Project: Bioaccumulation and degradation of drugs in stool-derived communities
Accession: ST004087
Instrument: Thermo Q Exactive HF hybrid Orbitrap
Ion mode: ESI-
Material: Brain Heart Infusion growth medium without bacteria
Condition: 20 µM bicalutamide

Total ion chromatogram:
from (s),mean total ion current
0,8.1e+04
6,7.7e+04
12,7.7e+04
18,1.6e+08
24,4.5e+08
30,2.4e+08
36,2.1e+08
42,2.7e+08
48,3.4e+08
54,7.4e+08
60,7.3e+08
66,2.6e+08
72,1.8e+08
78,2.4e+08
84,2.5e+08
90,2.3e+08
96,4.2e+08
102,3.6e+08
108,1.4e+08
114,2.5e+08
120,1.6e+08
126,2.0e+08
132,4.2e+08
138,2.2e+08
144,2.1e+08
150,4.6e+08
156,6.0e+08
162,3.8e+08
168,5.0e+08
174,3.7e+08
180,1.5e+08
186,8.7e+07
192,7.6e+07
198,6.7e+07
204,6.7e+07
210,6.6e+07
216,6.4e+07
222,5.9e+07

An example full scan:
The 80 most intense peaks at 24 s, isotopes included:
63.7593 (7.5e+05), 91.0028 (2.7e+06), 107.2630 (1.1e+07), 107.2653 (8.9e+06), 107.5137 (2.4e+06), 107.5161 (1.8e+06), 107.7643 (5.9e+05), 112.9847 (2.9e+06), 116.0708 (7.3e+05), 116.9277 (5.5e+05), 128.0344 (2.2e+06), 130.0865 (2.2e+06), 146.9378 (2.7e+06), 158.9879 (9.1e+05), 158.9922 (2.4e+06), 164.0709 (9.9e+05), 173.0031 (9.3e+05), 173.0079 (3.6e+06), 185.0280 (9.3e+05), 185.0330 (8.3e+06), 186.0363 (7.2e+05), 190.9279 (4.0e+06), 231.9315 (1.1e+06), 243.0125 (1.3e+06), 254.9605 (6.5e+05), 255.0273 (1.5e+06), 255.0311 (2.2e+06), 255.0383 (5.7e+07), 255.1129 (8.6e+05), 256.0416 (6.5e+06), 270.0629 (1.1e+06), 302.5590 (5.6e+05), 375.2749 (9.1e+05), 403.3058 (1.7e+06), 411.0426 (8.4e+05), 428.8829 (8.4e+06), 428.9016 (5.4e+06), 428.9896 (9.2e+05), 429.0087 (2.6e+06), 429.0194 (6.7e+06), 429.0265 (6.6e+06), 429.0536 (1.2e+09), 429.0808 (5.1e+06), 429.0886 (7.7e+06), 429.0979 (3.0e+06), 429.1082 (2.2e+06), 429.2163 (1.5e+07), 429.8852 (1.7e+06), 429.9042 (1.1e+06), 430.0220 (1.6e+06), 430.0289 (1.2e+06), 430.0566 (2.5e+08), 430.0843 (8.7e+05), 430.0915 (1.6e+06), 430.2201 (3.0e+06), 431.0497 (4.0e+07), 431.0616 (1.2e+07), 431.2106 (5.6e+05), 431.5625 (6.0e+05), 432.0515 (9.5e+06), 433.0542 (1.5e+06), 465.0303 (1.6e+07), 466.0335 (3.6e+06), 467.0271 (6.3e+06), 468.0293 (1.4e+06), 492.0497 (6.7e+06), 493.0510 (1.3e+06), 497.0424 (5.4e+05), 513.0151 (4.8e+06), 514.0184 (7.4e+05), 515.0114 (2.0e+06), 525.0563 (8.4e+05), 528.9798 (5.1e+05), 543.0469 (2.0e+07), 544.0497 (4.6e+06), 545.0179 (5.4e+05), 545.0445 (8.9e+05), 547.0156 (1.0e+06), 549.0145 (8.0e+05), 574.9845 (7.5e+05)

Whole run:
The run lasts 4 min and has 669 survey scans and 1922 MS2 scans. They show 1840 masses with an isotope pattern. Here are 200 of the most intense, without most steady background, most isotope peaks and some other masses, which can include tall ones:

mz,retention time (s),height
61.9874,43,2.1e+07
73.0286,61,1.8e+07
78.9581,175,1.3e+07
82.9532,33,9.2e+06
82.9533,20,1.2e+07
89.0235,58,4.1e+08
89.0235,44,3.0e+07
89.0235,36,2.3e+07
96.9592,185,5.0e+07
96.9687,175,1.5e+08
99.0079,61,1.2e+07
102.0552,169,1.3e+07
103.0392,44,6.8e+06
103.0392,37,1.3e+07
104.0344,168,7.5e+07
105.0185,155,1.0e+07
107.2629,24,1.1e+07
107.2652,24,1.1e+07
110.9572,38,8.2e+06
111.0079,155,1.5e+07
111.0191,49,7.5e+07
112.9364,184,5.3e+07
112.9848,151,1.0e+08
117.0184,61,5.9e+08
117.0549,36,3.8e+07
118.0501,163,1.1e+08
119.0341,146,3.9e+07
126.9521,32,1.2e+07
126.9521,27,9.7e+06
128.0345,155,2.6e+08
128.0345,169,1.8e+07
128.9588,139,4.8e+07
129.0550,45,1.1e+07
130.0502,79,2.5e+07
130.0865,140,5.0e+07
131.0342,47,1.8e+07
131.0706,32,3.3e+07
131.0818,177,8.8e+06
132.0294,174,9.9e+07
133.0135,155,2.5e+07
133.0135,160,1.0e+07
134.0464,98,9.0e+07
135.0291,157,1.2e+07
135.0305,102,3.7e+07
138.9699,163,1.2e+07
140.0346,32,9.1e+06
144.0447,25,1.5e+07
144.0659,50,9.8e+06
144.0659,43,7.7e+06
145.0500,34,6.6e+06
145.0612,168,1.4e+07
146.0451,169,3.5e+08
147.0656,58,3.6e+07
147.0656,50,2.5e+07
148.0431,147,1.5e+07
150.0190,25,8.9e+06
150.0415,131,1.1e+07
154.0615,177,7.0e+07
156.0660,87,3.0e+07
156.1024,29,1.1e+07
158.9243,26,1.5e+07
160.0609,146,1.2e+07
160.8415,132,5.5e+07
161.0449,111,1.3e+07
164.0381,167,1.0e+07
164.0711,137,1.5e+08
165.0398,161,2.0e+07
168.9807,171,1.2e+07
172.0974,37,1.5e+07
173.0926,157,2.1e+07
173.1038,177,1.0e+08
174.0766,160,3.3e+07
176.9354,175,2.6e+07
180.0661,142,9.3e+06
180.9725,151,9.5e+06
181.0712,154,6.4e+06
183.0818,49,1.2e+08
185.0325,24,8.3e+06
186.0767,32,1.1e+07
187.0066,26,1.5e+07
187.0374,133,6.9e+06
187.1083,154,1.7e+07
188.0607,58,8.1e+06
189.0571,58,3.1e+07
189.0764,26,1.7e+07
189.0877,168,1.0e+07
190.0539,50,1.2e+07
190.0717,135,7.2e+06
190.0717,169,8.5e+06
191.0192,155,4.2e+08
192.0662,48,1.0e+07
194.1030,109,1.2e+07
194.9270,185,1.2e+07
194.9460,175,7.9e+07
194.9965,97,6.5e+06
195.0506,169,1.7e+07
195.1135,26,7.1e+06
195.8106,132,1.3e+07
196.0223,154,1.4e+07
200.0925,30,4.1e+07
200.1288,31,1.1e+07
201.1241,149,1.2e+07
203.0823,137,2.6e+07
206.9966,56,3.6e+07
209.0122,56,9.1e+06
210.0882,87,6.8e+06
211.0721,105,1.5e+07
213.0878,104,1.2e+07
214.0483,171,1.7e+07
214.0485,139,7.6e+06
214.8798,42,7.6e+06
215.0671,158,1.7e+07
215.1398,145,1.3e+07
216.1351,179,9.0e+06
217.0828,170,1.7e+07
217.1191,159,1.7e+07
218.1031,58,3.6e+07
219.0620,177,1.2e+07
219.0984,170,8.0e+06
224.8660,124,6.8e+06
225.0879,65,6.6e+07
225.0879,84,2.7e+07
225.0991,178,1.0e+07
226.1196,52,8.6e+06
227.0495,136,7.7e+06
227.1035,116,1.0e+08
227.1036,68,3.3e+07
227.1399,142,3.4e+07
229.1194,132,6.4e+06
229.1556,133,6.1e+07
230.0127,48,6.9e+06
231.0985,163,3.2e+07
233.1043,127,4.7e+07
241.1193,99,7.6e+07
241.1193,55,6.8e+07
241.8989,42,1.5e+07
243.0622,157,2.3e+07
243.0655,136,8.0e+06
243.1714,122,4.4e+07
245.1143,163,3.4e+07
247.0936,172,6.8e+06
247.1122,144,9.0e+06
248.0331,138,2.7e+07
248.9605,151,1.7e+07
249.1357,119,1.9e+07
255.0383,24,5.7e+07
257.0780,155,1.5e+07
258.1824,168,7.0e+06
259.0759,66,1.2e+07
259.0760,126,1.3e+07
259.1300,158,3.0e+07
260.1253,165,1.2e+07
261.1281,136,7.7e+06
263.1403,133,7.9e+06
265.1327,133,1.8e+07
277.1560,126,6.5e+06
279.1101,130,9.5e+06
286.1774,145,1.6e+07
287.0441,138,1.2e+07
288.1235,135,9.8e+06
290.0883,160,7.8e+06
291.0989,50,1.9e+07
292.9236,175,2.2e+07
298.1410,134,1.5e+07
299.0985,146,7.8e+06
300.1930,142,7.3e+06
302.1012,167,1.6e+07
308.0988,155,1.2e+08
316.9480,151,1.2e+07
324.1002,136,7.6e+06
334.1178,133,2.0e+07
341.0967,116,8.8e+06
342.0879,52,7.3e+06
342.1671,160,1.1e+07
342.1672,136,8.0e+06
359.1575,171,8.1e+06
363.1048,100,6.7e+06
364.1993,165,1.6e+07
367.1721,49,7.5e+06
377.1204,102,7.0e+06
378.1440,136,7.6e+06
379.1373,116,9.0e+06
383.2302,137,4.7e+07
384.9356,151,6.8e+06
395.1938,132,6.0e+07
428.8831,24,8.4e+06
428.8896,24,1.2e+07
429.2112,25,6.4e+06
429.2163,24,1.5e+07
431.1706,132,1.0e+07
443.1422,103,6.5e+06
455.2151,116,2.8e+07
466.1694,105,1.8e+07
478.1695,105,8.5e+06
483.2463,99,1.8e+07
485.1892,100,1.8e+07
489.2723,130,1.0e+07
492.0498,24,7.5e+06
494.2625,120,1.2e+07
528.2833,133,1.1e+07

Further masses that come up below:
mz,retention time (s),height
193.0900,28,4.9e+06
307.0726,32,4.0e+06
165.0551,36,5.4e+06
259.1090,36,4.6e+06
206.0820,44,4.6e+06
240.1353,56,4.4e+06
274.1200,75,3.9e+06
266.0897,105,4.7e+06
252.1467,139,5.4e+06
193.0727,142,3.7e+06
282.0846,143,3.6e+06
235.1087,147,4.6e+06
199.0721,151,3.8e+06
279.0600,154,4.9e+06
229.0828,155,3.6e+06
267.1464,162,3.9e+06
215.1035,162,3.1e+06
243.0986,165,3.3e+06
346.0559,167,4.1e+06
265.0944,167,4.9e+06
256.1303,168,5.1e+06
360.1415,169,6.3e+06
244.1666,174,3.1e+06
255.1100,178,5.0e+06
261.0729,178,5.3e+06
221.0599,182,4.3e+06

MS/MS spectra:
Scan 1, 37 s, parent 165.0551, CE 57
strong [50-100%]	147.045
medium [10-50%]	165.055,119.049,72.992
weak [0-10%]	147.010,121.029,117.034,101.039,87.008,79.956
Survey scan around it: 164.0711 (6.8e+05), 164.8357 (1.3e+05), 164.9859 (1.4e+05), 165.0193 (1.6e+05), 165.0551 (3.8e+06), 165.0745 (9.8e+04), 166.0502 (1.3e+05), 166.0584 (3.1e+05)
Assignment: Putatively 3-phenyllactic acid (C9H10O3, [M-H]-): O=C(O)C(O)Cc1ccccc1 Could also be Tropic acid (O=C(O)C(CO)c1ccccc1). Class: Phenylpropanoids and polyketides / Phenylpropanoic acids.
Fragment ions:
- m/z 165.055 C9H9O3- (precursor)
- m/z 147.045 C9H7O2- loss of H2O
- m/z 119.049 C8H7O- loss of CH2O2
- m/z 117.034 C8H5O- loss of CH4O2
- m/z 101.039 C8H5- loss of CH2O2 + H2O
- m/z 72.992 C2HO3- loss of C7H8

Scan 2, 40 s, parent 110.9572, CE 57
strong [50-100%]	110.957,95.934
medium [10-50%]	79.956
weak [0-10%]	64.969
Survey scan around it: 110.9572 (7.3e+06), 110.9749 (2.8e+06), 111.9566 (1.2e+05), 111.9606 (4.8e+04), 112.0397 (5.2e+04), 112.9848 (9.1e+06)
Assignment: Tentatively (sulfanylsulfonyl)methane, CS(=O)(=O)S (CH4O2S2, [M-H]-). (p = 0.53). Class: Sulfonyls.
Structure candidates for CH4O2S2 [M-H]-, most likely first:
- (sulfanylsulfonyl)methane, CS(=O)(=O)S: 0.53
- sulfinosulfanylmethane, CSS(=O)O: 0.14
- none of these: 0.33

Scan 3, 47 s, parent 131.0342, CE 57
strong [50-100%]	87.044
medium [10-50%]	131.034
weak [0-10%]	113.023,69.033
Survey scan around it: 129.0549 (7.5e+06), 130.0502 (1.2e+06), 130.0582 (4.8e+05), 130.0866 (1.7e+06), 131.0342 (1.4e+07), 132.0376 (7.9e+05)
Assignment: Tentatively Glutaric acid, O=C(O)CCCC(=O)O (C5H8O4, [M-H]-). (p = 0.65).
Structure candidates for C5H8O4 [M-H]-, most likely first:
- Glutaric acid, O=C(O)CCCC(=O)O: 0.65
- Methylsuccinic acid, CC(CC(=O)O)C(=O)O: 0.04
- 2-hydroxy-2-methyl-3-oxobutanoic acid, CC(=O)C(C)(O)C(=O)O: 0.03
- none of these: 0.28
Fragment ions:
- m/z 131.034 C5H7O4- (precursor)
- m/z 113.023 C5H5O3- loss of H2O
- m/z 87.044 C4H7O2- loss of CO2
- m/z 69.033 C4H5O- loss of CH2O3

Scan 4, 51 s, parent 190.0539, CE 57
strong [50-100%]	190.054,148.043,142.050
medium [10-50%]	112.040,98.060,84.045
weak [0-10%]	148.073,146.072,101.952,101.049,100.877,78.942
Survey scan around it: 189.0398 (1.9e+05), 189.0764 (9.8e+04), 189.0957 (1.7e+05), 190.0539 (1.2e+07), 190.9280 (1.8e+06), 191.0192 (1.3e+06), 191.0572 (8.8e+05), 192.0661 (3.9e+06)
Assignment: [M-H]- of N-acetyl-dl-methionine (C7H13NO3S); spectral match. CSCCC(N=C(C)O)C(=O)O A positional isomer or stereoisomer could give the same spectrum. Compound class: Organic acids and derivatives / Carboxylic acids and derivatives.
Fragment ions:
- m/z 190.054 C7H12NO3S- (precursor)
- m/z 148.043 C5H10NO2S- loss of C2H2O
- m/z 142.050 C6H8NO3- loss of CH4S
- m/z 112.040 C5H6NO2- loss of C2H6OS
- m/z 98.060 C5H8NO- loss of C2H4O2S
- m/z 84.045 C4H6NO- loss of C3H6O2S

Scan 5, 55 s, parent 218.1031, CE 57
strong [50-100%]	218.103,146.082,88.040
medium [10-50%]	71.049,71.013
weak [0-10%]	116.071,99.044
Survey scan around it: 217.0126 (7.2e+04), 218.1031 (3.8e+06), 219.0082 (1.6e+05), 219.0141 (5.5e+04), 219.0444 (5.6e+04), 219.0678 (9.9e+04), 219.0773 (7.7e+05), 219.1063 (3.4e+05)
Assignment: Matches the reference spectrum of pantothenic acid. Formula C9H17NO5, ion [M-H]-, structure C(O)C(C)(C)C(O)C(=O)NCCC(=O)O.
Fragment ions:
- m/z 218.103 C9H16NO5- (precursor)
- m/z 146.082 C6H12NO3- (piece *NC(=O)C(O)C(C)(C)CO)
- m/z 116.071 C5H10NO2- loss of C4H6O3
- m/z 99.044 C5H7O2- loss of C4H9NO3
- m/z 88.040 C3H6NO2- loss of C6H10O3
- m/z 71.049 C4H7O- (piece *C(C)(C)CO)
- m/z 71.013 C3H3O2- loss of C6H13NO3

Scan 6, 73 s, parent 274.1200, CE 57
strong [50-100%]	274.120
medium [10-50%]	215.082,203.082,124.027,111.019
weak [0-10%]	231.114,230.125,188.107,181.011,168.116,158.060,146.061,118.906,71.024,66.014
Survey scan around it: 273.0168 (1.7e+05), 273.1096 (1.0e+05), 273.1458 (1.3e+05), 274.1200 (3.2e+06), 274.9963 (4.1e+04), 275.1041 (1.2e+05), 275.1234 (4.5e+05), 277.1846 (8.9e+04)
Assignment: [M-H]- of C14H17N3O3; probably Cyclo(S-Phe-S-Gln), NC(=O)CCC1NC(=O)C(Cc2ccccc2)NC1=O or a near isomer. (p = 0.71).
Fragment ions:
- m/z 274.120 C14H16N3O3- (precursor)
- m/z 231.114 C13H15N2O2- loss of HNCO
- m/z 215.082 C12H11N2O2- loss of C2H5NO
- m/z 203.082 C11H11N2O2- loss of C3H5NO
- m/z 188.107 C12H14NO- loss of C2H2N2O2
- m/z 158.060 C10H8NO- loss of C4H8N2O2
- m/z 146.061 C9H8NO- loss of C5H8N2O2
- m/z 111.019 C4H3N2O2- loss of C10H13NO
- m/z 71.024 C2H3N2O-

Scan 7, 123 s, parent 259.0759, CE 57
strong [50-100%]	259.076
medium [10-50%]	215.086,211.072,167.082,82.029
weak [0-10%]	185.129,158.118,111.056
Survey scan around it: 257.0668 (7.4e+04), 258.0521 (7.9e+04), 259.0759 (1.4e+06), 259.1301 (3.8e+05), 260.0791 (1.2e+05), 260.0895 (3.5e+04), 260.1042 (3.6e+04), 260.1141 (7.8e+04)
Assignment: [M-H]- of C10H16N2O4S; probably PyroGlu-Met, CSCCC(NC(=O)C1CCC(=O)N1)C(=O)O or a near isomer. (p = 0.71). Class: Carboxylic acids and derivatives.
Fragment ions:
- m/z 259.076 C10H15N2O4S- (precursor)
- m/z 215.086 C9H15N2O2S- loss of CO2
- m/z 211.072 C9H11N2O4- loss of CH4S
- m/z 167.082 C8H11N2O2- loss of C2H4O2S
- m/z 111.056 C5H7N2O- loss of C5H8O3S
- m/z 82.029 C4H4NO- loss of C6H11NO3S

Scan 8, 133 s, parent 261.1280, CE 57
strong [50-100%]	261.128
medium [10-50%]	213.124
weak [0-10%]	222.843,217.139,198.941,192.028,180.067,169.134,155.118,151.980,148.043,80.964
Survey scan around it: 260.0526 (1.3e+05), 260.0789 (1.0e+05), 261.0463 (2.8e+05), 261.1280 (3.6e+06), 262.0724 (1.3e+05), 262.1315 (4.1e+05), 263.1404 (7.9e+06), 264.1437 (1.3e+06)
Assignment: Tentatively Leu-met, CSCCC(NC(=O)C(N)CC(C)C)C(=O)O or a related isomer (C11H22N2O3S, [M-H]-). (p = 0.54). Class: Carboxylic acids and derivatives.
Structure candidates for C11H22N2O3S [M-H]-, most likely first:
- H-Ile-Met-OH, CCC(C)C(N)C(=O)NC(CCSC)C(=O)O: 0.18
- Leu-met, CSCCC(NC(=O)C(N)CC(C)C)C(=O)O: 0.18
- none of these: 0.64
Fragment ions:
- m/z 261.128 C11H21N2O3S- (precursor)
- m/z 217.139 C10H21N2OS- loss of CO2
- m/z 213.124 C10H17N2O3- loss of CH4S
- m/z 180.067 C6H14NO3S- loss of C5H7N
- m/z 169.134 C9H17N2O- loss of C2H4O2S
- m/z 155.118 C8H15N2O- loss of C3H6O2S
- m/z 148.043 C5H10NO2S- loss of C6H11NO
- m/z 80.964 HO3S- loss of C11H20N2

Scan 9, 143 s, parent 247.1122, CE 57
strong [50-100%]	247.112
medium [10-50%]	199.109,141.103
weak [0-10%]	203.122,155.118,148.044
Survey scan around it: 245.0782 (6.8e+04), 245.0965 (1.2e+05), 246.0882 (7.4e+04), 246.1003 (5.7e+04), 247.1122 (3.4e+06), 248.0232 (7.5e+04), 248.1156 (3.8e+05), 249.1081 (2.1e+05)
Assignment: [M-H]- of C10H20N2O3S; probably CSCCC(NC(=O)C(N)C(C)C)C(=O)O or a near isomer. (p = 0.84). Class: Carboxylic acids and derivatives.
Fragment ions:
- m/z 247.112 C10H19N2O3S- (precursor)
- m/z 203.122 C9H19N2OS- loss of CO2
- m/z 199.109 C9H15N2O3- loss of CH4S
- m/z 155.118 C8H15N2O- loss of C2H4O2S
- m/z 148.044 C5H10NO2S- loss of C5H9NO
- m/z 141.103 C7H13N2O- loss of C3H6O2S

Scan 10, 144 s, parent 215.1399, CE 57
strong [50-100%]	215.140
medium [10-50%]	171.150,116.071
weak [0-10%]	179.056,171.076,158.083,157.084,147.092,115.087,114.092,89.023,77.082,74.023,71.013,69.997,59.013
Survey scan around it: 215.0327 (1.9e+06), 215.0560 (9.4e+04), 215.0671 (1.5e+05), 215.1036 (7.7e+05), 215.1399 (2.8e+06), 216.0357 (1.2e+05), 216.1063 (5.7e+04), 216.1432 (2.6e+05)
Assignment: Tentatively Valylvaline, CC(C)C(N)C(=O)NC(C(=O)O)C(C)C or a related isomer (C10H20N2O3, [M-H]-). (p = 0.54) Class: Carboxylic acids and derivatives. The spectrum may be mixed.
Fragment ions:
- m/z 215.140 C10H19N2O3- (precursor)
- m/z 171.150 C9H19N2O- loss of CO2
- m/z 171.076 C7H11N2O3- loss of C3H8
- m/z 147.092 C9H11N2-
- m/z 116.071 C5H10NO2- loss of C5H9NO
- m/z 115.087 C5H11N2O- loss of C5H8O2
- m/z 114.092 C6H12NO- loss of C4H7NO2
- m/z 89.023 C3H5O3- loss of C7H14N2
- m/z 74.023 C2H4NO2- loss of C8H15NO
- m/z 71.013 C3H3O2- loss of C7H16N2O
- m/z 59.013 C2H3O2- loss of C8H16N2O

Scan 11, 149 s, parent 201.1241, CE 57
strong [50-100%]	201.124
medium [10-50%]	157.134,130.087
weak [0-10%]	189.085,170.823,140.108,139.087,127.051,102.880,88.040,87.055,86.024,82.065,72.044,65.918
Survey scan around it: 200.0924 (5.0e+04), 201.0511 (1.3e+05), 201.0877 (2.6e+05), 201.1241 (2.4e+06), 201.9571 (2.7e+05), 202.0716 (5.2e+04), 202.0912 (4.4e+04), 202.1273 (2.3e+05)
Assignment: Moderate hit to Ala-Leu, CC(C)CC(NC(=O)C(C)N)C(=O)O; C9H18N2O3 as [M-H]-. The formula is firmer than the structure. The isomer Ala-Ile (CCC(C)C(NC(=O)C(C)N)C(=O)O) fits about as well.
Fragment ions:
- m/z 201.124 C9H17N2O3- (precursor)
- m/z 157.134 C8H17N2O- loss of CO2
- m/z 140.108 C8H14NO- loss of CH3NO2
- m/z 130.087 C6H12NO2- loss of C3H5NO
- m/z 87.055 C3H7N2O- loss of C6H10O2
- m/z 82.065 C5H8N- loss of C4H9NO3

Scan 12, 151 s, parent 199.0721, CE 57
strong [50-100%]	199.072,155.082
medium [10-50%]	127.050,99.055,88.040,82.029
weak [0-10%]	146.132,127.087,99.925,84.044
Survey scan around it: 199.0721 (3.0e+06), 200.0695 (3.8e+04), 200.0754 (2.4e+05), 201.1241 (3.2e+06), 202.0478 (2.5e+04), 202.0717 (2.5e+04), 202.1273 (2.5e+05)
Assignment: [M-H]- of C8H12N2O4; probably 2-[[(2S)-5-oxopyrrolidine-2-carbonyl]amino]propanoic acid, CC(NC(=O)C1CCC(=O)N1)C(=O)O or a near isomer. (p = 0.73). Class: Carboxylic acids and derivatives.
Fragment ions:
- m/z 199.072 C8H11N2O4- (precursor)
- m/z 155.082 C7H11N2O2- loss of CO2
- m/z 127.050 C5H7N2O2- loss of C3H4O2
- m/z 99.055 C4H7N2O- loss of C4H4O3
- m/z 88.040 C3H6NO2- loss of C5H5NO2
- m/z 84.044 C4H6NO- loss of C4H5NO3
- m/z 82.029 C4H4NO- loss of C4H7NO3

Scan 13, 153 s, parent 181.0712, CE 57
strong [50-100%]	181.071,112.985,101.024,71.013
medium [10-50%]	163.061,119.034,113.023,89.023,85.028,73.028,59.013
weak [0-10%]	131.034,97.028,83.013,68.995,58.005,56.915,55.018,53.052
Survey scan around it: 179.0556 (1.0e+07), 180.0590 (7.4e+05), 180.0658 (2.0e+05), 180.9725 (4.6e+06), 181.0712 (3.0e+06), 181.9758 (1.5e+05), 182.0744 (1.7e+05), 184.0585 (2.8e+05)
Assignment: [M-H]- of C6H14O6; probably Mannitol, OCC(O)C(O)C(O)C(O)CO or a near isomer. (p = 0.83) Class: Organooxygen compounds. The spectrum may be mixed.
Fragment ions:
- m/z 181.071 C6H13O6- (precursor)
- m/z 163.061 C6H11O5- loss of H2O
- m/z 131.034 C5H7O4-
- m/z 119.034 C4H7O4- loss of C2H6O2
- m/z 113.023 C5H5O3-
- m/z 101.024 C4H5O3-
- m/z 97.028 C5H5O2-
- m/z 89.023 C3H5O3- loss of C3H8O3
- m/z 85.028 C4H5O2-
- m/z 83.013 C4H3O2-
- m/z 73.028 C3H5O2- loss of C3H8O4
- m/z 71.013 C3H3O2-
- m/z 59.013 C2H3O2- loss of C4H10O4
- m/z 55.018 C3H3O-

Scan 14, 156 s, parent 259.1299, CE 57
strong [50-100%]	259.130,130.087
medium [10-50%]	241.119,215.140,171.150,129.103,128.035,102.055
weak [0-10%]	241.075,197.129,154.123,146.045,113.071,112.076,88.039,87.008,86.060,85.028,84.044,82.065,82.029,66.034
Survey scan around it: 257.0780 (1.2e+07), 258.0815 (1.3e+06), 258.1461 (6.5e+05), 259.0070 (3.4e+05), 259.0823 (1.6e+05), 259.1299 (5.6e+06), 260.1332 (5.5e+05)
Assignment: Tentatively Leu-Glu, CC(C)CC(N)C(=O)NC(CCC(=O)O)C(=O)O or a related isomer (C11H20N2O5, [M-H]-). (p = 0.69). Class: Carboxylic acids and derivatives.
Structure candidates for C11H20N2O5 [M-H]-, most likely first:
- Leu-Glu, CC(C)CC(N)C(=O)NC(CCC(=O)O)C(=O)O: 0.10
- Isoleucylglutamate, CCC(C)C(N)C(=O)NC(CCC(=O)O)C(=O)O: 0.07
- none of these: 0.83
Fragment ions:
- m/z 259.130 C11H19N2O5- (precursor)
- m/z 241.119 C11H17N2O4- loss of H2O
- m/z 215.140 C10H19N2O3- loss of CO2
- m/z 197.129 C10H17N2O2- loss of CH2O3
- m/z 171.150 C9H19N2O- loss of C2O4
- m/z 154.123 C9H16NO- loss of C2H3NO4
- m/z 146.045 C5H8NO4- loss of C6H11NO
- m/z 130.087 C6H12NO2- loss of C5H7NO3
- m/z 129.103 C6H13N2O- loss of C5H6O4
- m/z 128.035 C5H6NO3- loss of C6H13NO2
- m/z 113.071 C5H9N2O- loss of C6H10O4
- m/z 102.055 C4H8NO2- loss of C7H11NO3
- m/z 88.039 C3H6NO2- loss of C8H13NO3
- m/z 84.044 C4H6NO- loss of C7H13NO4
- m/z 82.065 C5H8N- loss of C6H11NO5

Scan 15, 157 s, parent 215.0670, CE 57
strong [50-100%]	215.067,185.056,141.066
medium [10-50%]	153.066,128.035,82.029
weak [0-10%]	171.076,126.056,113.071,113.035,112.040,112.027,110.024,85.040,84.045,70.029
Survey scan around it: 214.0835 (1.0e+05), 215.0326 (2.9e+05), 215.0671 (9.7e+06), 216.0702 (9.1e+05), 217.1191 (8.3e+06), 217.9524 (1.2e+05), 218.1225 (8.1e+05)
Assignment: [M-H]- of C8H12N2O5; probably O=C1CCC(C(=O)NC(CO)C(=O)O)N1 or a near isomer. (p = 0.72). Class: Carboxylic acids and derivatives.
Fragment ions:
- m/z 215.067 C8H11N2O5- (precursor)
- m/z 185.056 C7H9N2O4- loss of CH2O
- m/z 171.076 C7H11N2O3- loss of CO2
- m/z 153.066 C7H9N2O2- loss of CH2O3
- m/z 141.066 C6H9N2O2- loss of C2H2O3
- m/z 128.035 C5H6NO3- loss of C3H5NO2
- m/z 126.056 C6H8NO2- loss of C2H3NO3
- m/z 113.071 C5H9N2O- loss of C3H2O4
- m/z 110.024 C5H4NO2- loss of C3H7NO3
- m/z 85.040 C3H5N2O- loss of C5H6O4
- m/z 82.029 C4H4NO- loss of C4H7NO4

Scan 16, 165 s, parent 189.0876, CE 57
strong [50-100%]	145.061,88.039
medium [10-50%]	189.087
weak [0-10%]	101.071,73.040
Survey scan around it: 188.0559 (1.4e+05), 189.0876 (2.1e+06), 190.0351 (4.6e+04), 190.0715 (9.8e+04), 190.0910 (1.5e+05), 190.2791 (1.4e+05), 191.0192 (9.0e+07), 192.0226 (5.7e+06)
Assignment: Tentatively H-thr-ala-oh, CC(NC(=O)C(N)C(C)O)C(=O)O or a related isomer (C7H14N2O4, [M-H]-). (p = 0.57). Class: Carboxylic acids and derivatives.
Fragment ions:
- m/z 189.087 C7H13N2O4- (precursor)
- m/z 145.061 C5H9N2O3- loss of C2H4O
- m/z 101.071 C4H9N2O- loss of C3H4O3
- m/z 88.039 C3H6NO2- loss of C4H7NO2
- m/z 73.040 C2H5N2O- loss of C5H8O3

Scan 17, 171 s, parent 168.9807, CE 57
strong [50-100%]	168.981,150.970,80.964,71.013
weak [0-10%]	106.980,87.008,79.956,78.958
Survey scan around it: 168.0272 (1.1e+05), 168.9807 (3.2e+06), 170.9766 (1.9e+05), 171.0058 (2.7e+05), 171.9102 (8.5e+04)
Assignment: [M-H]- of C3H6O6S, probably 3-sulfolactic acid, O=C(O)C(O)CS(=O)(=O)O. (p = 0.77).
Structure candidates for C3H6O6S [M-H]-, most likely first:
- 3-sulfolactic acid, O=C(O)C(O)CS(=O)(=O)O: 0.77
- none of these: 0.23
Fragment ions:
- m/z 168.981 C3H5O6S- (precursor)
- m/z 150.970 C3H3O5S- loss of H2O
- m/z 80.964 HO3S- loss of C3H4O3
- m/z 71.013 C3H3O2- loss of H2O4S

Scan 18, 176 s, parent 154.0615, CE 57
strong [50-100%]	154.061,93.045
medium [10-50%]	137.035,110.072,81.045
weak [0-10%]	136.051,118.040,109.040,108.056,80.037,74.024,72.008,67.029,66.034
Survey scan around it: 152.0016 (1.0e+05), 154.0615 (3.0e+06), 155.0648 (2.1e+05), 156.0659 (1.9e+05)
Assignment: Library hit: histidine; C6H9N3O2; [M-H]-; NC(Cc1cnc[nH]1)C(=O)O. Class: Organic acids and derivatives / Carboxylic acids and derivatives.
Fragment ions:
- m/z 154.061 C6H8N3O2- (precursor)
- m/z 137.035 C6H5N2O2- loss of NH3
- m/z 136.051 C6H6N3O- loss of H2O
- m/z 118.040 C6H4N3- loss of 2 H2O
- m/z 110.072 C5H8N3- loss of CO2
- m/z 109.040 C5H5N2O- loss of CH3NO
- m/z 108.056 C5H6N3- loss of CH2O2
- m/z 93.045 C5H5N2- loss of CH3NO2
- m/z 81.045 C4H5N2- (piece *Cc1cnc[nH]1)
- m/z 74.024 C2H4NO2- glycinate
- m/z 72.008 C2H2NO2- loss of C4H6N2
- m/z 67.029 C3H3N2- loss of C3H5NO2
- m/z 66.034 C4H4N- loss of C2H4N2O2

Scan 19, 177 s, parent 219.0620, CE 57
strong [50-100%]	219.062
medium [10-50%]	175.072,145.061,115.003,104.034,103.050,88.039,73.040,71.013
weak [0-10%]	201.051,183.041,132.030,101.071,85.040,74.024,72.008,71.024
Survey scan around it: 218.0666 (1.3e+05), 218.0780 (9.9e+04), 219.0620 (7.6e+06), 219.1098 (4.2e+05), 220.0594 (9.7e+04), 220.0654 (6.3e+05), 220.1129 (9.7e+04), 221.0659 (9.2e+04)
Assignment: Tentatively H-ser-asp-oh, NC(CO)C(=O)NC(CC(=O)O)C(=O)O or a related isomer (C7H12N2O6, [M-H]-). (p = 0.63). Class: Carboxylic acids and derivatives.
Fragment ions:
- m/z 219.062 C7H11N2O6- (precursor)
- m/z 201.051 C7H9N2O5- loss of H2O
- m/z 175.072 C6H11N2O4- loss of CO2
- m/z 145.061 C5H9N2O3- loss of C2H2O3
- m/z 132.030 C4H6NO4- loss of C3H5NO2
- m/z 115.003 C4H3O4- loss of C3H8N2O2
- m/z 104.034 C3H6NO3- loss of C4H5NO3
- m/z 103.050 C3H7N2O2- loss of C4H4O4
- m/z 101.071 C4H9N2O- loss of C3H2O5
- m/z 88.039 C3H6NO2- loss of C4H5NO4
- m/z 85.040 C3H5N2O- loss of C4H6O5
- m/z 74.024 C2H4NO2- loss of C5H7NO4
- m/z 73.040 C2H5N2O- loss of C5H6O5
- m/z 72.008 C2H2NO2- loss of C5H9NO4
- m/z 71.024 C2H3N2O- loss of C5H8O5
- m/z 71.013 C3H3O2- loss of C4H8N2O4

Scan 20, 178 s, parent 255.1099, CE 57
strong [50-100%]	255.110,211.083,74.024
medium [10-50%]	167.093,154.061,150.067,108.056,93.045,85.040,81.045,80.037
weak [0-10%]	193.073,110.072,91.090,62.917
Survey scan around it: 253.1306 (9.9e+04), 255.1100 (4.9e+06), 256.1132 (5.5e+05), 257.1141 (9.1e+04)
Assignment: [M-H]- of C10H16N4O4; probably Histidylthreonine, CC(O)C(NC(=O)C(N)Cc1c[nH]cn1)C(=O)O or a near isomer. (p = 0.71). Class: Carboxylic acids and derivatives.
Fragment ions:
- m/z 255.110 C10H15N4O4- (precursor)
- m/z 211.083 C8H11N4O3- loss of C2H4O
- m/z 167.093 C7H11N4O- loss of C3H4O3
- m/z 154.061 C6H8N3O2- loss of C4H7NO2
- m/z 150.067 C7H8N3O- loss of C3H7NO3
- m/z 110.072 C5H8N3- loss of C5H7NO4
- m/z 108.056 C5H6N3- loss of C5H9NO4
- m/z 93.045 C5H5N2- loss of C5H10N2O4
- m/z 85.040 C3H5N2O- loss of C7H10N2O3
- m/z 81.045 C4H5N2- loss of C6H10N2O4
- m/z 74.024 C2H4NO2- loss of C8H11N3O2

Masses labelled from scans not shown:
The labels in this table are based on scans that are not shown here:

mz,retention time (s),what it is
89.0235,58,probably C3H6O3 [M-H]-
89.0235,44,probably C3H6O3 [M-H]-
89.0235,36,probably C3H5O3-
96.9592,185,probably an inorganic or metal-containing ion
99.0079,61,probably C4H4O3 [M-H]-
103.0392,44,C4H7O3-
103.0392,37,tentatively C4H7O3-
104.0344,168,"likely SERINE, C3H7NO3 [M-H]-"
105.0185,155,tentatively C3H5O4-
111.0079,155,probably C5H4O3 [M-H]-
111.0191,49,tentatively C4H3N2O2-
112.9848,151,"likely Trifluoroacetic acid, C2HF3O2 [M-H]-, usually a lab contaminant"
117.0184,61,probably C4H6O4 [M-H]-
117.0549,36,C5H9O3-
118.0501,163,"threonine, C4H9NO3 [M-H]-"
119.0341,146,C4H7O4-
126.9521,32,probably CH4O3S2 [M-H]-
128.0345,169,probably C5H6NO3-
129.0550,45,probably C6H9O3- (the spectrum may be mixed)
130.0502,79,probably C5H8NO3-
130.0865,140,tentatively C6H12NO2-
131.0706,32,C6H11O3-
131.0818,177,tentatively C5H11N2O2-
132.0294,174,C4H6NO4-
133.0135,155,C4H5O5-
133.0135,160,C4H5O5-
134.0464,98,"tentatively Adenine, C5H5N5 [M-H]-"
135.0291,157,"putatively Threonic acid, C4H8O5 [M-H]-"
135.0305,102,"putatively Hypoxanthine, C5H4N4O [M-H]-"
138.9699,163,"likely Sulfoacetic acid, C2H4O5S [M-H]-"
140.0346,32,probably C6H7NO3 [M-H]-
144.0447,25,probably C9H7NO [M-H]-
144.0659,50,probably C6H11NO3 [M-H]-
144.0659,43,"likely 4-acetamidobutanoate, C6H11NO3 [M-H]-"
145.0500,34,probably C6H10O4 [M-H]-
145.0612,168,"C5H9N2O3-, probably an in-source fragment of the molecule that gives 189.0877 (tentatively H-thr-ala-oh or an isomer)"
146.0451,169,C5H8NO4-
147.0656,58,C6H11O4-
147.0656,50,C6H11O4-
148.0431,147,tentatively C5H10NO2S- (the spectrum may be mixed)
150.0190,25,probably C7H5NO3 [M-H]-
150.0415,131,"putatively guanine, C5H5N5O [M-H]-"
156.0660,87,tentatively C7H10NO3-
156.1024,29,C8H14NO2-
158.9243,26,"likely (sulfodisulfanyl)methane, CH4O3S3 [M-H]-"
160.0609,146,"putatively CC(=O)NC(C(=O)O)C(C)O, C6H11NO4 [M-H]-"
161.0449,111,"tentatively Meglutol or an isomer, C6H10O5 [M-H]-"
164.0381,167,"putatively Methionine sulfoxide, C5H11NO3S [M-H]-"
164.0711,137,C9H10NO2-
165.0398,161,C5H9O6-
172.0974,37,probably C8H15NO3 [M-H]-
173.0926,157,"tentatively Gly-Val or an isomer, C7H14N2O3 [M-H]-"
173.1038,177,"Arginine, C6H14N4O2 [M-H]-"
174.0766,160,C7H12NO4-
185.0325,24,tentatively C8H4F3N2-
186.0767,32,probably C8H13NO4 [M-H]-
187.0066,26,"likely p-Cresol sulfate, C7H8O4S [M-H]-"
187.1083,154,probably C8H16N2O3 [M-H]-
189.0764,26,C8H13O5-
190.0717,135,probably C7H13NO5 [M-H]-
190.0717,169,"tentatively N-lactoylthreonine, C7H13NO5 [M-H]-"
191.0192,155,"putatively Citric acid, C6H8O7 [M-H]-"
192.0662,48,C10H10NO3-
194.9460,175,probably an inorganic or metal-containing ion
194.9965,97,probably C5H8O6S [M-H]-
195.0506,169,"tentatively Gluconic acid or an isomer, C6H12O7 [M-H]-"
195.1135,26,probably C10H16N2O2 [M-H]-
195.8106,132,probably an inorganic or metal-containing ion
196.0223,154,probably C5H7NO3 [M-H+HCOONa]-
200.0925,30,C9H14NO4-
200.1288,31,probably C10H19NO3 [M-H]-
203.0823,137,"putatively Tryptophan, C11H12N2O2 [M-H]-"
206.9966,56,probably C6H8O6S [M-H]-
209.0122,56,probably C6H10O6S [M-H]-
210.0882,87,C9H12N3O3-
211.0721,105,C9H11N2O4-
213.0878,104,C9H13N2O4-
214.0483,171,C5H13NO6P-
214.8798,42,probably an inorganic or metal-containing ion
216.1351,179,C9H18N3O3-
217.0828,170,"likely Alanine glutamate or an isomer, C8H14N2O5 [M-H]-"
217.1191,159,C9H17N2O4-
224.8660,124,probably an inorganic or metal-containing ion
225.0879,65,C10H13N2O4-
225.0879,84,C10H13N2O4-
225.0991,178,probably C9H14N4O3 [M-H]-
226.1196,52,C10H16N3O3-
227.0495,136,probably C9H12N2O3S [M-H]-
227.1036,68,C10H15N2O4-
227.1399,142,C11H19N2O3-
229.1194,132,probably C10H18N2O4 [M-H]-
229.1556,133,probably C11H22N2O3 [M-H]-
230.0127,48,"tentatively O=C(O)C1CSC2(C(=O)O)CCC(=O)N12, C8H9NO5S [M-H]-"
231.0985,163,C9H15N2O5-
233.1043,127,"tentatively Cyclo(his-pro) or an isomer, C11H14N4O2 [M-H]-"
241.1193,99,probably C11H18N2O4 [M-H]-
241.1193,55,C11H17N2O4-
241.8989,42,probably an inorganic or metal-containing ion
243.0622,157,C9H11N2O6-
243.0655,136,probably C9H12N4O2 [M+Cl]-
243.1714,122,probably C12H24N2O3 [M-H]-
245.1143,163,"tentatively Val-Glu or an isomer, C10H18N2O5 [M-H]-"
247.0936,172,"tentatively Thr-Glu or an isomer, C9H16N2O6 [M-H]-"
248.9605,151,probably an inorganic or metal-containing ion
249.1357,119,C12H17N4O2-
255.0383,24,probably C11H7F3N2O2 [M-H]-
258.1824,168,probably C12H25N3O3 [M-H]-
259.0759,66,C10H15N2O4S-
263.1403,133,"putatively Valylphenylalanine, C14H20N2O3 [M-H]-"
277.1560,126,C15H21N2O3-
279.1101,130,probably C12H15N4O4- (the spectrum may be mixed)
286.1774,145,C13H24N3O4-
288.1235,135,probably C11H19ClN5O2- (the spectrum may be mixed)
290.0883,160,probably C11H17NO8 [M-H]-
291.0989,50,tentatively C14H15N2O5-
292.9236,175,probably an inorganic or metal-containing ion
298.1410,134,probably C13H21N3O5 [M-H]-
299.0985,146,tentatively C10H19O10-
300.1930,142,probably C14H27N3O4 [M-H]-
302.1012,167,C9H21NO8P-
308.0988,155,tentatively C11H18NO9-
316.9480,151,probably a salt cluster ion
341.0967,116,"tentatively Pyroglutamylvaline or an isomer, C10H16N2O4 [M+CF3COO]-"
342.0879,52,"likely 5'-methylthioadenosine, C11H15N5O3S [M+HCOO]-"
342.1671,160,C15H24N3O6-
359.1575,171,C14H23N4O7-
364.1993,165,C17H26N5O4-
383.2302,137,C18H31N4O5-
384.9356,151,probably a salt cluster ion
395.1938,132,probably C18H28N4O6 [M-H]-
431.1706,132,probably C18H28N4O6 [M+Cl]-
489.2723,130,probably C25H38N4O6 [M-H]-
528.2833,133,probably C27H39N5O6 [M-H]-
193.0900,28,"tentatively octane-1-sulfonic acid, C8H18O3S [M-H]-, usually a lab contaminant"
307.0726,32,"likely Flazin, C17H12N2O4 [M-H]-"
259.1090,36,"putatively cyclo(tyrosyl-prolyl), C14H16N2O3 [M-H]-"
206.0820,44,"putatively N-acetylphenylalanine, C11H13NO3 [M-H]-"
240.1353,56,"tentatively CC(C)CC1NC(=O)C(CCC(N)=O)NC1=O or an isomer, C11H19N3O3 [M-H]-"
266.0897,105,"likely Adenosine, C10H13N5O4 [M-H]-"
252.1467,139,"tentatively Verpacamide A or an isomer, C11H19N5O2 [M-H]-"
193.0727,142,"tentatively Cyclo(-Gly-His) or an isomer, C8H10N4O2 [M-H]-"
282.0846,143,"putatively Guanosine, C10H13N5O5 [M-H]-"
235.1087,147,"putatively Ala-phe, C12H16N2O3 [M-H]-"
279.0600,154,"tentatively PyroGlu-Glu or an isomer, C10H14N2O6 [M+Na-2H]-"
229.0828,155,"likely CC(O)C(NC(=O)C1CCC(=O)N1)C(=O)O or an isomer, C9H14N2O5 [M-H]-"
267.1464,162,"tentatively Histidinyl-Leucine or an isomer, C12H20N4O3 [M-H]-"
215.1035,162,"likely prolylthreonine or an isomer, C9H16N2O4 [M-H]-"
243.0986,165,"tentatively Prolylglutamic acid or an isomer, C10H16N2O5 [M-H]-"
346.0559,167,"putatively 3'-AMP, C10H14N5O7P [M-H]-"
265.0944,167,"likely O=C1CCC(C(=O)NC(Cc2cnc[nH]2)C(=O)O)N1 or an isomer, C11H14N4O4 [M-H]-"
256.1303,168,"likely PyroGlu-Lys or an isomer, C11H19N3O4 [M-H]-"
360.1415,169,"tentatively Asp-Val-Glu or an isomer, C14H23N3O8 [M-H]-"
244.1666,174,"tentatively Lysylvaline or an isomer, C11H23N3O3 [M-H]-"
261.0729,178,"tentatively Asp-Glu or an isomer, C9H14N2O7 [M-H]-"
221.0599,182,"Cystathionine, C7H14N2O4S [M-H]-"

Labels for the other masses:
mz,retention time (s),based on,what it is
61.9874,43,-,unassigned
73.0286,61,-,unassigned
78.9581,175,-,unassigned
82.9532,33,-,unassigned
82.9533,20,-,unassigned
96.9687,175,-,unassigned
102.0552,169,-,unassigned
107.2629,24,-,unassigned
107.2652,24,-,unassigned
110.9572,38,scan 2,"tentatively (sulfanylsulfonyl)methane, CH4O2S2 [M-H]-"
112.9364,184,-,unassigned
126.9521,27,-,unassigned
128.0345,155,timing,probably [M-H]- of the molecule that gives 196.0223 (C5H7NO3)
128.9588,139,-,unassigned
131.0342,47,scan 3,"tentatively Glutaric acid, C5H8O4 [M-H]-"
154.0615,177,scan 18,"putatively histidine, C6H9N3O2 [M-H]-"
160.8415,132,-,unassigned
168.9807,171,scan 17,"likely 3-sulfolactic acid, C3H6O6S [M-H]-"
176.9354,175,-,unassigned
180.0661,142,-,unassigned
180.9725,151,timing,"probably [M-H+HCOONa]- of the molecule that gives 112.9848 (likely Trifluoroacetic acid), usually a lab contaminant"
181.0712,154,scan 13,"likely Mannitol or an isomer, C6H14O6 [M-H]- (the spectrum may be mixed)"
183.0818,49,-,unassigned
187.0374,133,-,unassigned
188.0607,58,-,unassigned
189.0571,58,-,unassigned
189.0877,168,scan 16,"tentatively H-thr-ala-oh or an isomer, C7H14N2O4 [M-H]-"
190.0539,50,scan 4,"putatively N-acetyl-dl-methionine, C7H13NO3S [M-H]-"
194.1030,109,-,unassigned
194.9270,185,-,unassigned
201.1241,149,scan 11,"tentatively Ala-Leu or an isomer, C9H18N2O3 [M-H]-"
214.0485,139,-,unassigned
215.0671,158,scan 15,"likely O=C1CCC(C(=O)NC(CO)C(=O)O)N1 or an isomer, C8H12N2O5 [M-H]-"
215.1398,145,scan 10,"tentatively Valylvaline or an isomer, C10H20N2O3 [M-H]- (the spectrum may be mixed)"
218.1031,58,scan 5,"putatively pantothenic acid, C9H17NO5 [M-H]-"
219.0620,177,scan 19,"tentatively H-ser-asp-oh or an isomer, C7H12N2O6 [M-H]-"
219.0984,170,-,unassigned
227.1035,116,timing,probably [M-H]- of the molecule that gives 341.0967 (tentatively Pyroglutamylvaline or an isomer)
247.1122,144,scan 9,"likely CSCCC(NC(=O)C(N)C(C)C)C(=O)O or an isomer, C10H20N2O3S [M-H]-"
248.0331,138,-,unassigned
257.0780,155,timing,probably [M-H]- of the molecule that gives 279.0600 (tentatively PyroGlu-Glu or an isomer)
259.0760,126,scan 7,"likely PyroGlu-Met or an isomer, C10H16N2O4S [M-H]-"
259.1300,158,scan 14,"tentatively Leu-Glu or an isomer, C11H20N2O5 [M-H]-"
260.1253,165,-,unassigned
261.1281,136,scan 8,"tentatively Leu-met or an isomer, C11H22N2O3S [M-H]-"
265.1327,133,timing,probably [M+Cl]- of the molecule that gives 229.1556 (C11H22N2O3)
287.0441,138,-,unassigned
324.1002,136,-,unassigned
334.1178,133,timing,probably [M+Cl]- of the molecule that gives 298.1410 (C13H21N3O5)
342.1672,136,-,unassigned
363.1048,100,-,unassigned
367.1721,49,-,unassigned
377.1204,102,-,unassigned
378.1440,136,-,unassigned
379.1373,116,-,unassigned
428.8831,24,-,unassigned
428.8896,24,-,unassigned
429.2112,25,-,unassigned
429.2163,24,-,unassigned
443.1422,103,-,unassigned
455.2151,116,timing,probably [2M-H]- of the molecule that gives 341.0967 (tentatively Pyroglutamylvaline or an isomer)
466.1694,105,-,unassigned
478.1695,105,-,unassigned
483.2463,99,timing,probably [2M-H]- of the molecule that gives 241.1193 (C11H18N2O4)
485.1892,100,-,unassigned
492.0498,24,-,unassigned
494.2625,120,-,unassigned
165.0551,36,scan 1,"putatively 3-phenyllactic acid or an isomer, C9H10O3 [M-H]-"
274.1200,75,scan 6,"likely Cyclo(S-Phe-S-Gln) or an isomer, C14H17N3O3 [M-H]-"
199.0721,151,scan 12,"likely 2-[[(2S)-5-oxopyrrolidine-2-carbonyl]amino]propanoic acid or an isomer, C8H12N2O4 [M-H]-"
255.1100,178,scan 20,"likely Histidylthreonine or an isomer, C10H16N4O4 [M-H]-"

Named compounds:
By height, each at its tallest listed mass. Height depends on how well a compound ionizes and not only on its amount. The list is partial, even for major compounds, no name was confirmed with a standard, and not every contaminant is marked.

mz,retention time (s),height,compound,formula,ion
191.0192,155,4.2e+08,putatively Citric acid,C6H8O7,[M-H]-
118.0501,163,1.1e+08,threonine,C4H9NO3,[M-H]-
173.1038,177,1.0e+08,Arginine,C6H14N4O2,[M-H]-
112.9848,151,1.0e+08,"likely Trifluoroacetic acid, usually a lab contaminant",C2HF3O2,[M-H]-
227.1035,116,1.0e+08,tentatively Pyroglutamylvaline or an isomer,C10H16N2O4,probably [M-H]-
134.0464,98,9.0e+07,tentatively Adenine,C5H5N5,[M-H]-
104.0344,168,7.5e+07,likely SERINE,C3H7NO3,[M-H]-
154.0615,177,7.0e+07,putatively histidine,C6H9N3O2,[M-H]-
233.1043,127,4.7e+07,tentatively Cyclo(his-pro) or an isomer,C11H14N4O2,[M-H]-
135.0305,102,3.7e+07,putatively Hypoxanthine,C5H4N4O,[M-H]-
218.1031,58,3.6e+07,putatively pantothenic acid,C9H17NO5,[M-H]-
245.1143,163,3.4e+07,tentatively Val-Glu or an isomer,C10H18N2O5,[M-H]-
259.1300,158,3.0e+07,tentatively Leu-Glu or an isomer,C11H20N2O5,[M-H]-
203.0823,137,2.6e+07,putatively Tryptophan,C11H12N2O2,[M-H]-
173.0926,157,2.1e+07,tentatively Gly-Val or an isomer,C7H14N2O3,[M-H]-
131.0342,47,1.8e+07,tentatively Glutaric acid,C5H8O4,[M-H]-
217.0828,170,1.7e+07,likely Alanine glutamate or an isomer,C8H14N2O5,[M-H]-
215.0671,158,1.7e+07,likely O=C1CCC(C(=O)NC(CO)C(=O)O)N1 or an isomer,C8H12N2O5,[M-H]-
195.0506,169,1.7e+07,tentatively Gluconic acid or an isomer,C6H12O7,[M-H]-
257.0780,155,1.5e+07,tentatively PyroGlu-Glu or an isomer,C10H14N2O6,probably [M-H]-
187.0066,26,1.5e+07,likely p-Cresol sulfate,C7H8O4S,[M-H]-
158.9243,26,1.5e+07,likely (sulfodisulfanyl)methane,CH4O3S3,[M-H]-
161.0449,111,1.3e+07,tentatively Meglutol or an isomer,C6H10O5,[M-H]-
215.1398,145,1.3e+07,tentatively Valylvaline or an isomer (the spectrum may be mixed),C10H20N2O3,[M-H]-
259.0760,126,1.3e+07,likely PyroGlu-Met or an isomer,C10H16N2O4S,[M-H]-
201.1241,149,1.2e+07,tentatively Ala-Leu or an isomer,C9H18N2O3,[M-H]-
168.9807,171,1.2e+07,likely 3-sulfolactic acid,C3H6O6S,[M-H]-
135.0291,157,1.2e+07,putatively Threonic acid,C4H8O5,[M-H]-
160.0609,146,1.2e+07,putatively CC(=O)NC(C(=O)O)C(C)O,C6H11NO4,[M-H]-
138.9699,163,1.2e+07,likely Sulfoacetic acid,C2H4O5S,[M-H]-
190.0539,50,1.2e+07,putatively N-acetyl-dl-methionine,C7H13NO3S,[M-H]-
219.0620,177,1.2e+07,tentatively H-ser-asp-oh or an isomer,C7H12N2O6,[M-H]-
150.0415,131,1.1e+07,putatively guanine,C5H5N5O,[M-H]-
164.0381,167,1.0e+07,putatively Methionine sulfoxide,C5H11NO3S,[M-H]-
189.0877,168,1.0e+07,tentatively H-thr-ala-oh or an isomer,C7H14N2O4,[M-H]-
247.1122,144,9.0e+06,likely CSCCC(NC(=O)C(N)C(C)C)C(=O)O or an isomer,C10H20N2O3S,[M-H]-
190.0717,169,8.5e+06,tentatively N-lactoylthreonine,C7H13NO5,[M-H]-
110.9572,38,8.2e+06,tentatively (sulfanylsulfonyl)methane,CH4O2S2,[M-H]-
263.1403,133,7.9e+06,putatively Valylphenylalanine,C14H20N2O3,[M-H]-
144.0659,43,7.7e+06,likely 4-acetamidobutanoate,C6H11NO3,[M-H]-
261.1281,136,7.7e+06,tentatively Leu-met or an isomer,C11H22N2O3S,[M-H]-
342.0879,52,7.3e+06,likely 5'-methylthioadenosine,C11H15N5O3S,[M+HCOO]-
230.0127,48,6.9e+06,tentatively O=C(O)C1CSC2(C(=O)O)CCC(=O)N12,C8H9NO5S,[M-H]-
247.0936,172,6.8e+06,tentatively Thr-Glu or an isomer,C9H16N2O6,[M-H]-
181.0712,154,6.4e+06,likely Mannitol or an isomer (the spectrum may be mixed),C6H14O6,[M-H]-
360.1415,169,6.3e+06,tentatively Asp-Val-Glu or an isomer,C14H23N3O8,[M-H]-
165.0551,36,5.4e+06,putatively 3-phenyllactic acid or an isomer,C9H10O3,[M-H]-
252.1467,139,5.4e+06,tentatively Verpacamide A or an isomer,C11H19N5O2,[M-H]-
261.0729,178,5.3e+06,tentatively Asp-Glu or an isomer,C9H14N2O7,[M-H]-
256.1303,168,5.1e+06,likely PyroGlu-Lys or an isomer,C11H19N3O4,[M-H]-
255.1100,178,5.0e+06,likely Histidylthreonine or an isomer,C10H16N4O4,[M-H]-
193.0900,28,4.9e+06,"tentatively octane-1-sulfonic acid, usually a lab contaminant",C8H18O3S,[M-H]-
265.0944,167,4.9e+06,likely O=C1CCC(C(=O)NC(Cc2cnc[nH]2)C(=O)O)N1 or an isomer,C11H14N4O4,[M-H]-
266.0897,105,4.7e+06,likely Adenosine,C10H13N5O4,[M-H]-
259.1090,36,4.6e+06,putatively cyclo(tyrosyl-prolyl),C14H16N2O3,[M-H]-
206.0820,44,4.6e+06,putatively N-acetylphenylalanine,C11H13NO3,[M-H]-
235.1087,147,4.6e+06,putatively Ala-phe,C12H16N2O3,[M-H]-
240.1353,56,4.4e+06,tentatively CC(C)CC1NC(=O)C(CCC(N)=O)NC1=O or an isomer,C11H19N3O3,[M-H]-
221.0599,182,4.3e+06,Cystathionine,C7H14N2O4S,[M-H]-
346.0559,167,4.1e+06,putatively 3'-AMP,C10H14N5O7P,[M-H]-
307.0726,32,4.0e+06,likely Flazin,C17H12N2O4,[M-H]-
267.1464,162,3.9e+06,tentatively Histidinyl-Leucine or an isomer,C12H20N4O3,[M-H]-
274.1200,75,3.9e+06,likely Cyclo(S-Phe-S-Gln) or an isomer,C14H17N3O3,[M-H]-
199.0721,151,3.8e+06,likely 2-[[(2S)-5-oxopyrrolidine-2-carbonyl]amino]propanoic acid or an isomer,C8H12N2O4,[M-H]-
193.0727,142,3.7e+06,tentatively Cyclo(-Gly-His) or an isomer,C8H10N4O2,[M-H]-
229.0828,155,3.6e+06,likely CC(O)C(NC(=O)C1CCC(=O)N1)C(=O)O or an isomer,C9H14N2O5,[M-H]-
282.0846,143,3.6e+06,putatively Guanosine,C10H13N5O5,[M-H]-
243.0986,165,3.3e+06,tentatively Prolylglutamic acid or an isomer,C10H16N2O5,[M-H]-
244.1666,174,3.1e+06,tentatively Lysylvaline or an isomer,C11H23N3O3,[M-H]-
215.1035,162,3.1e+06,likely prolylthreonine or an isomer,C9H16N2O4,[M-H]-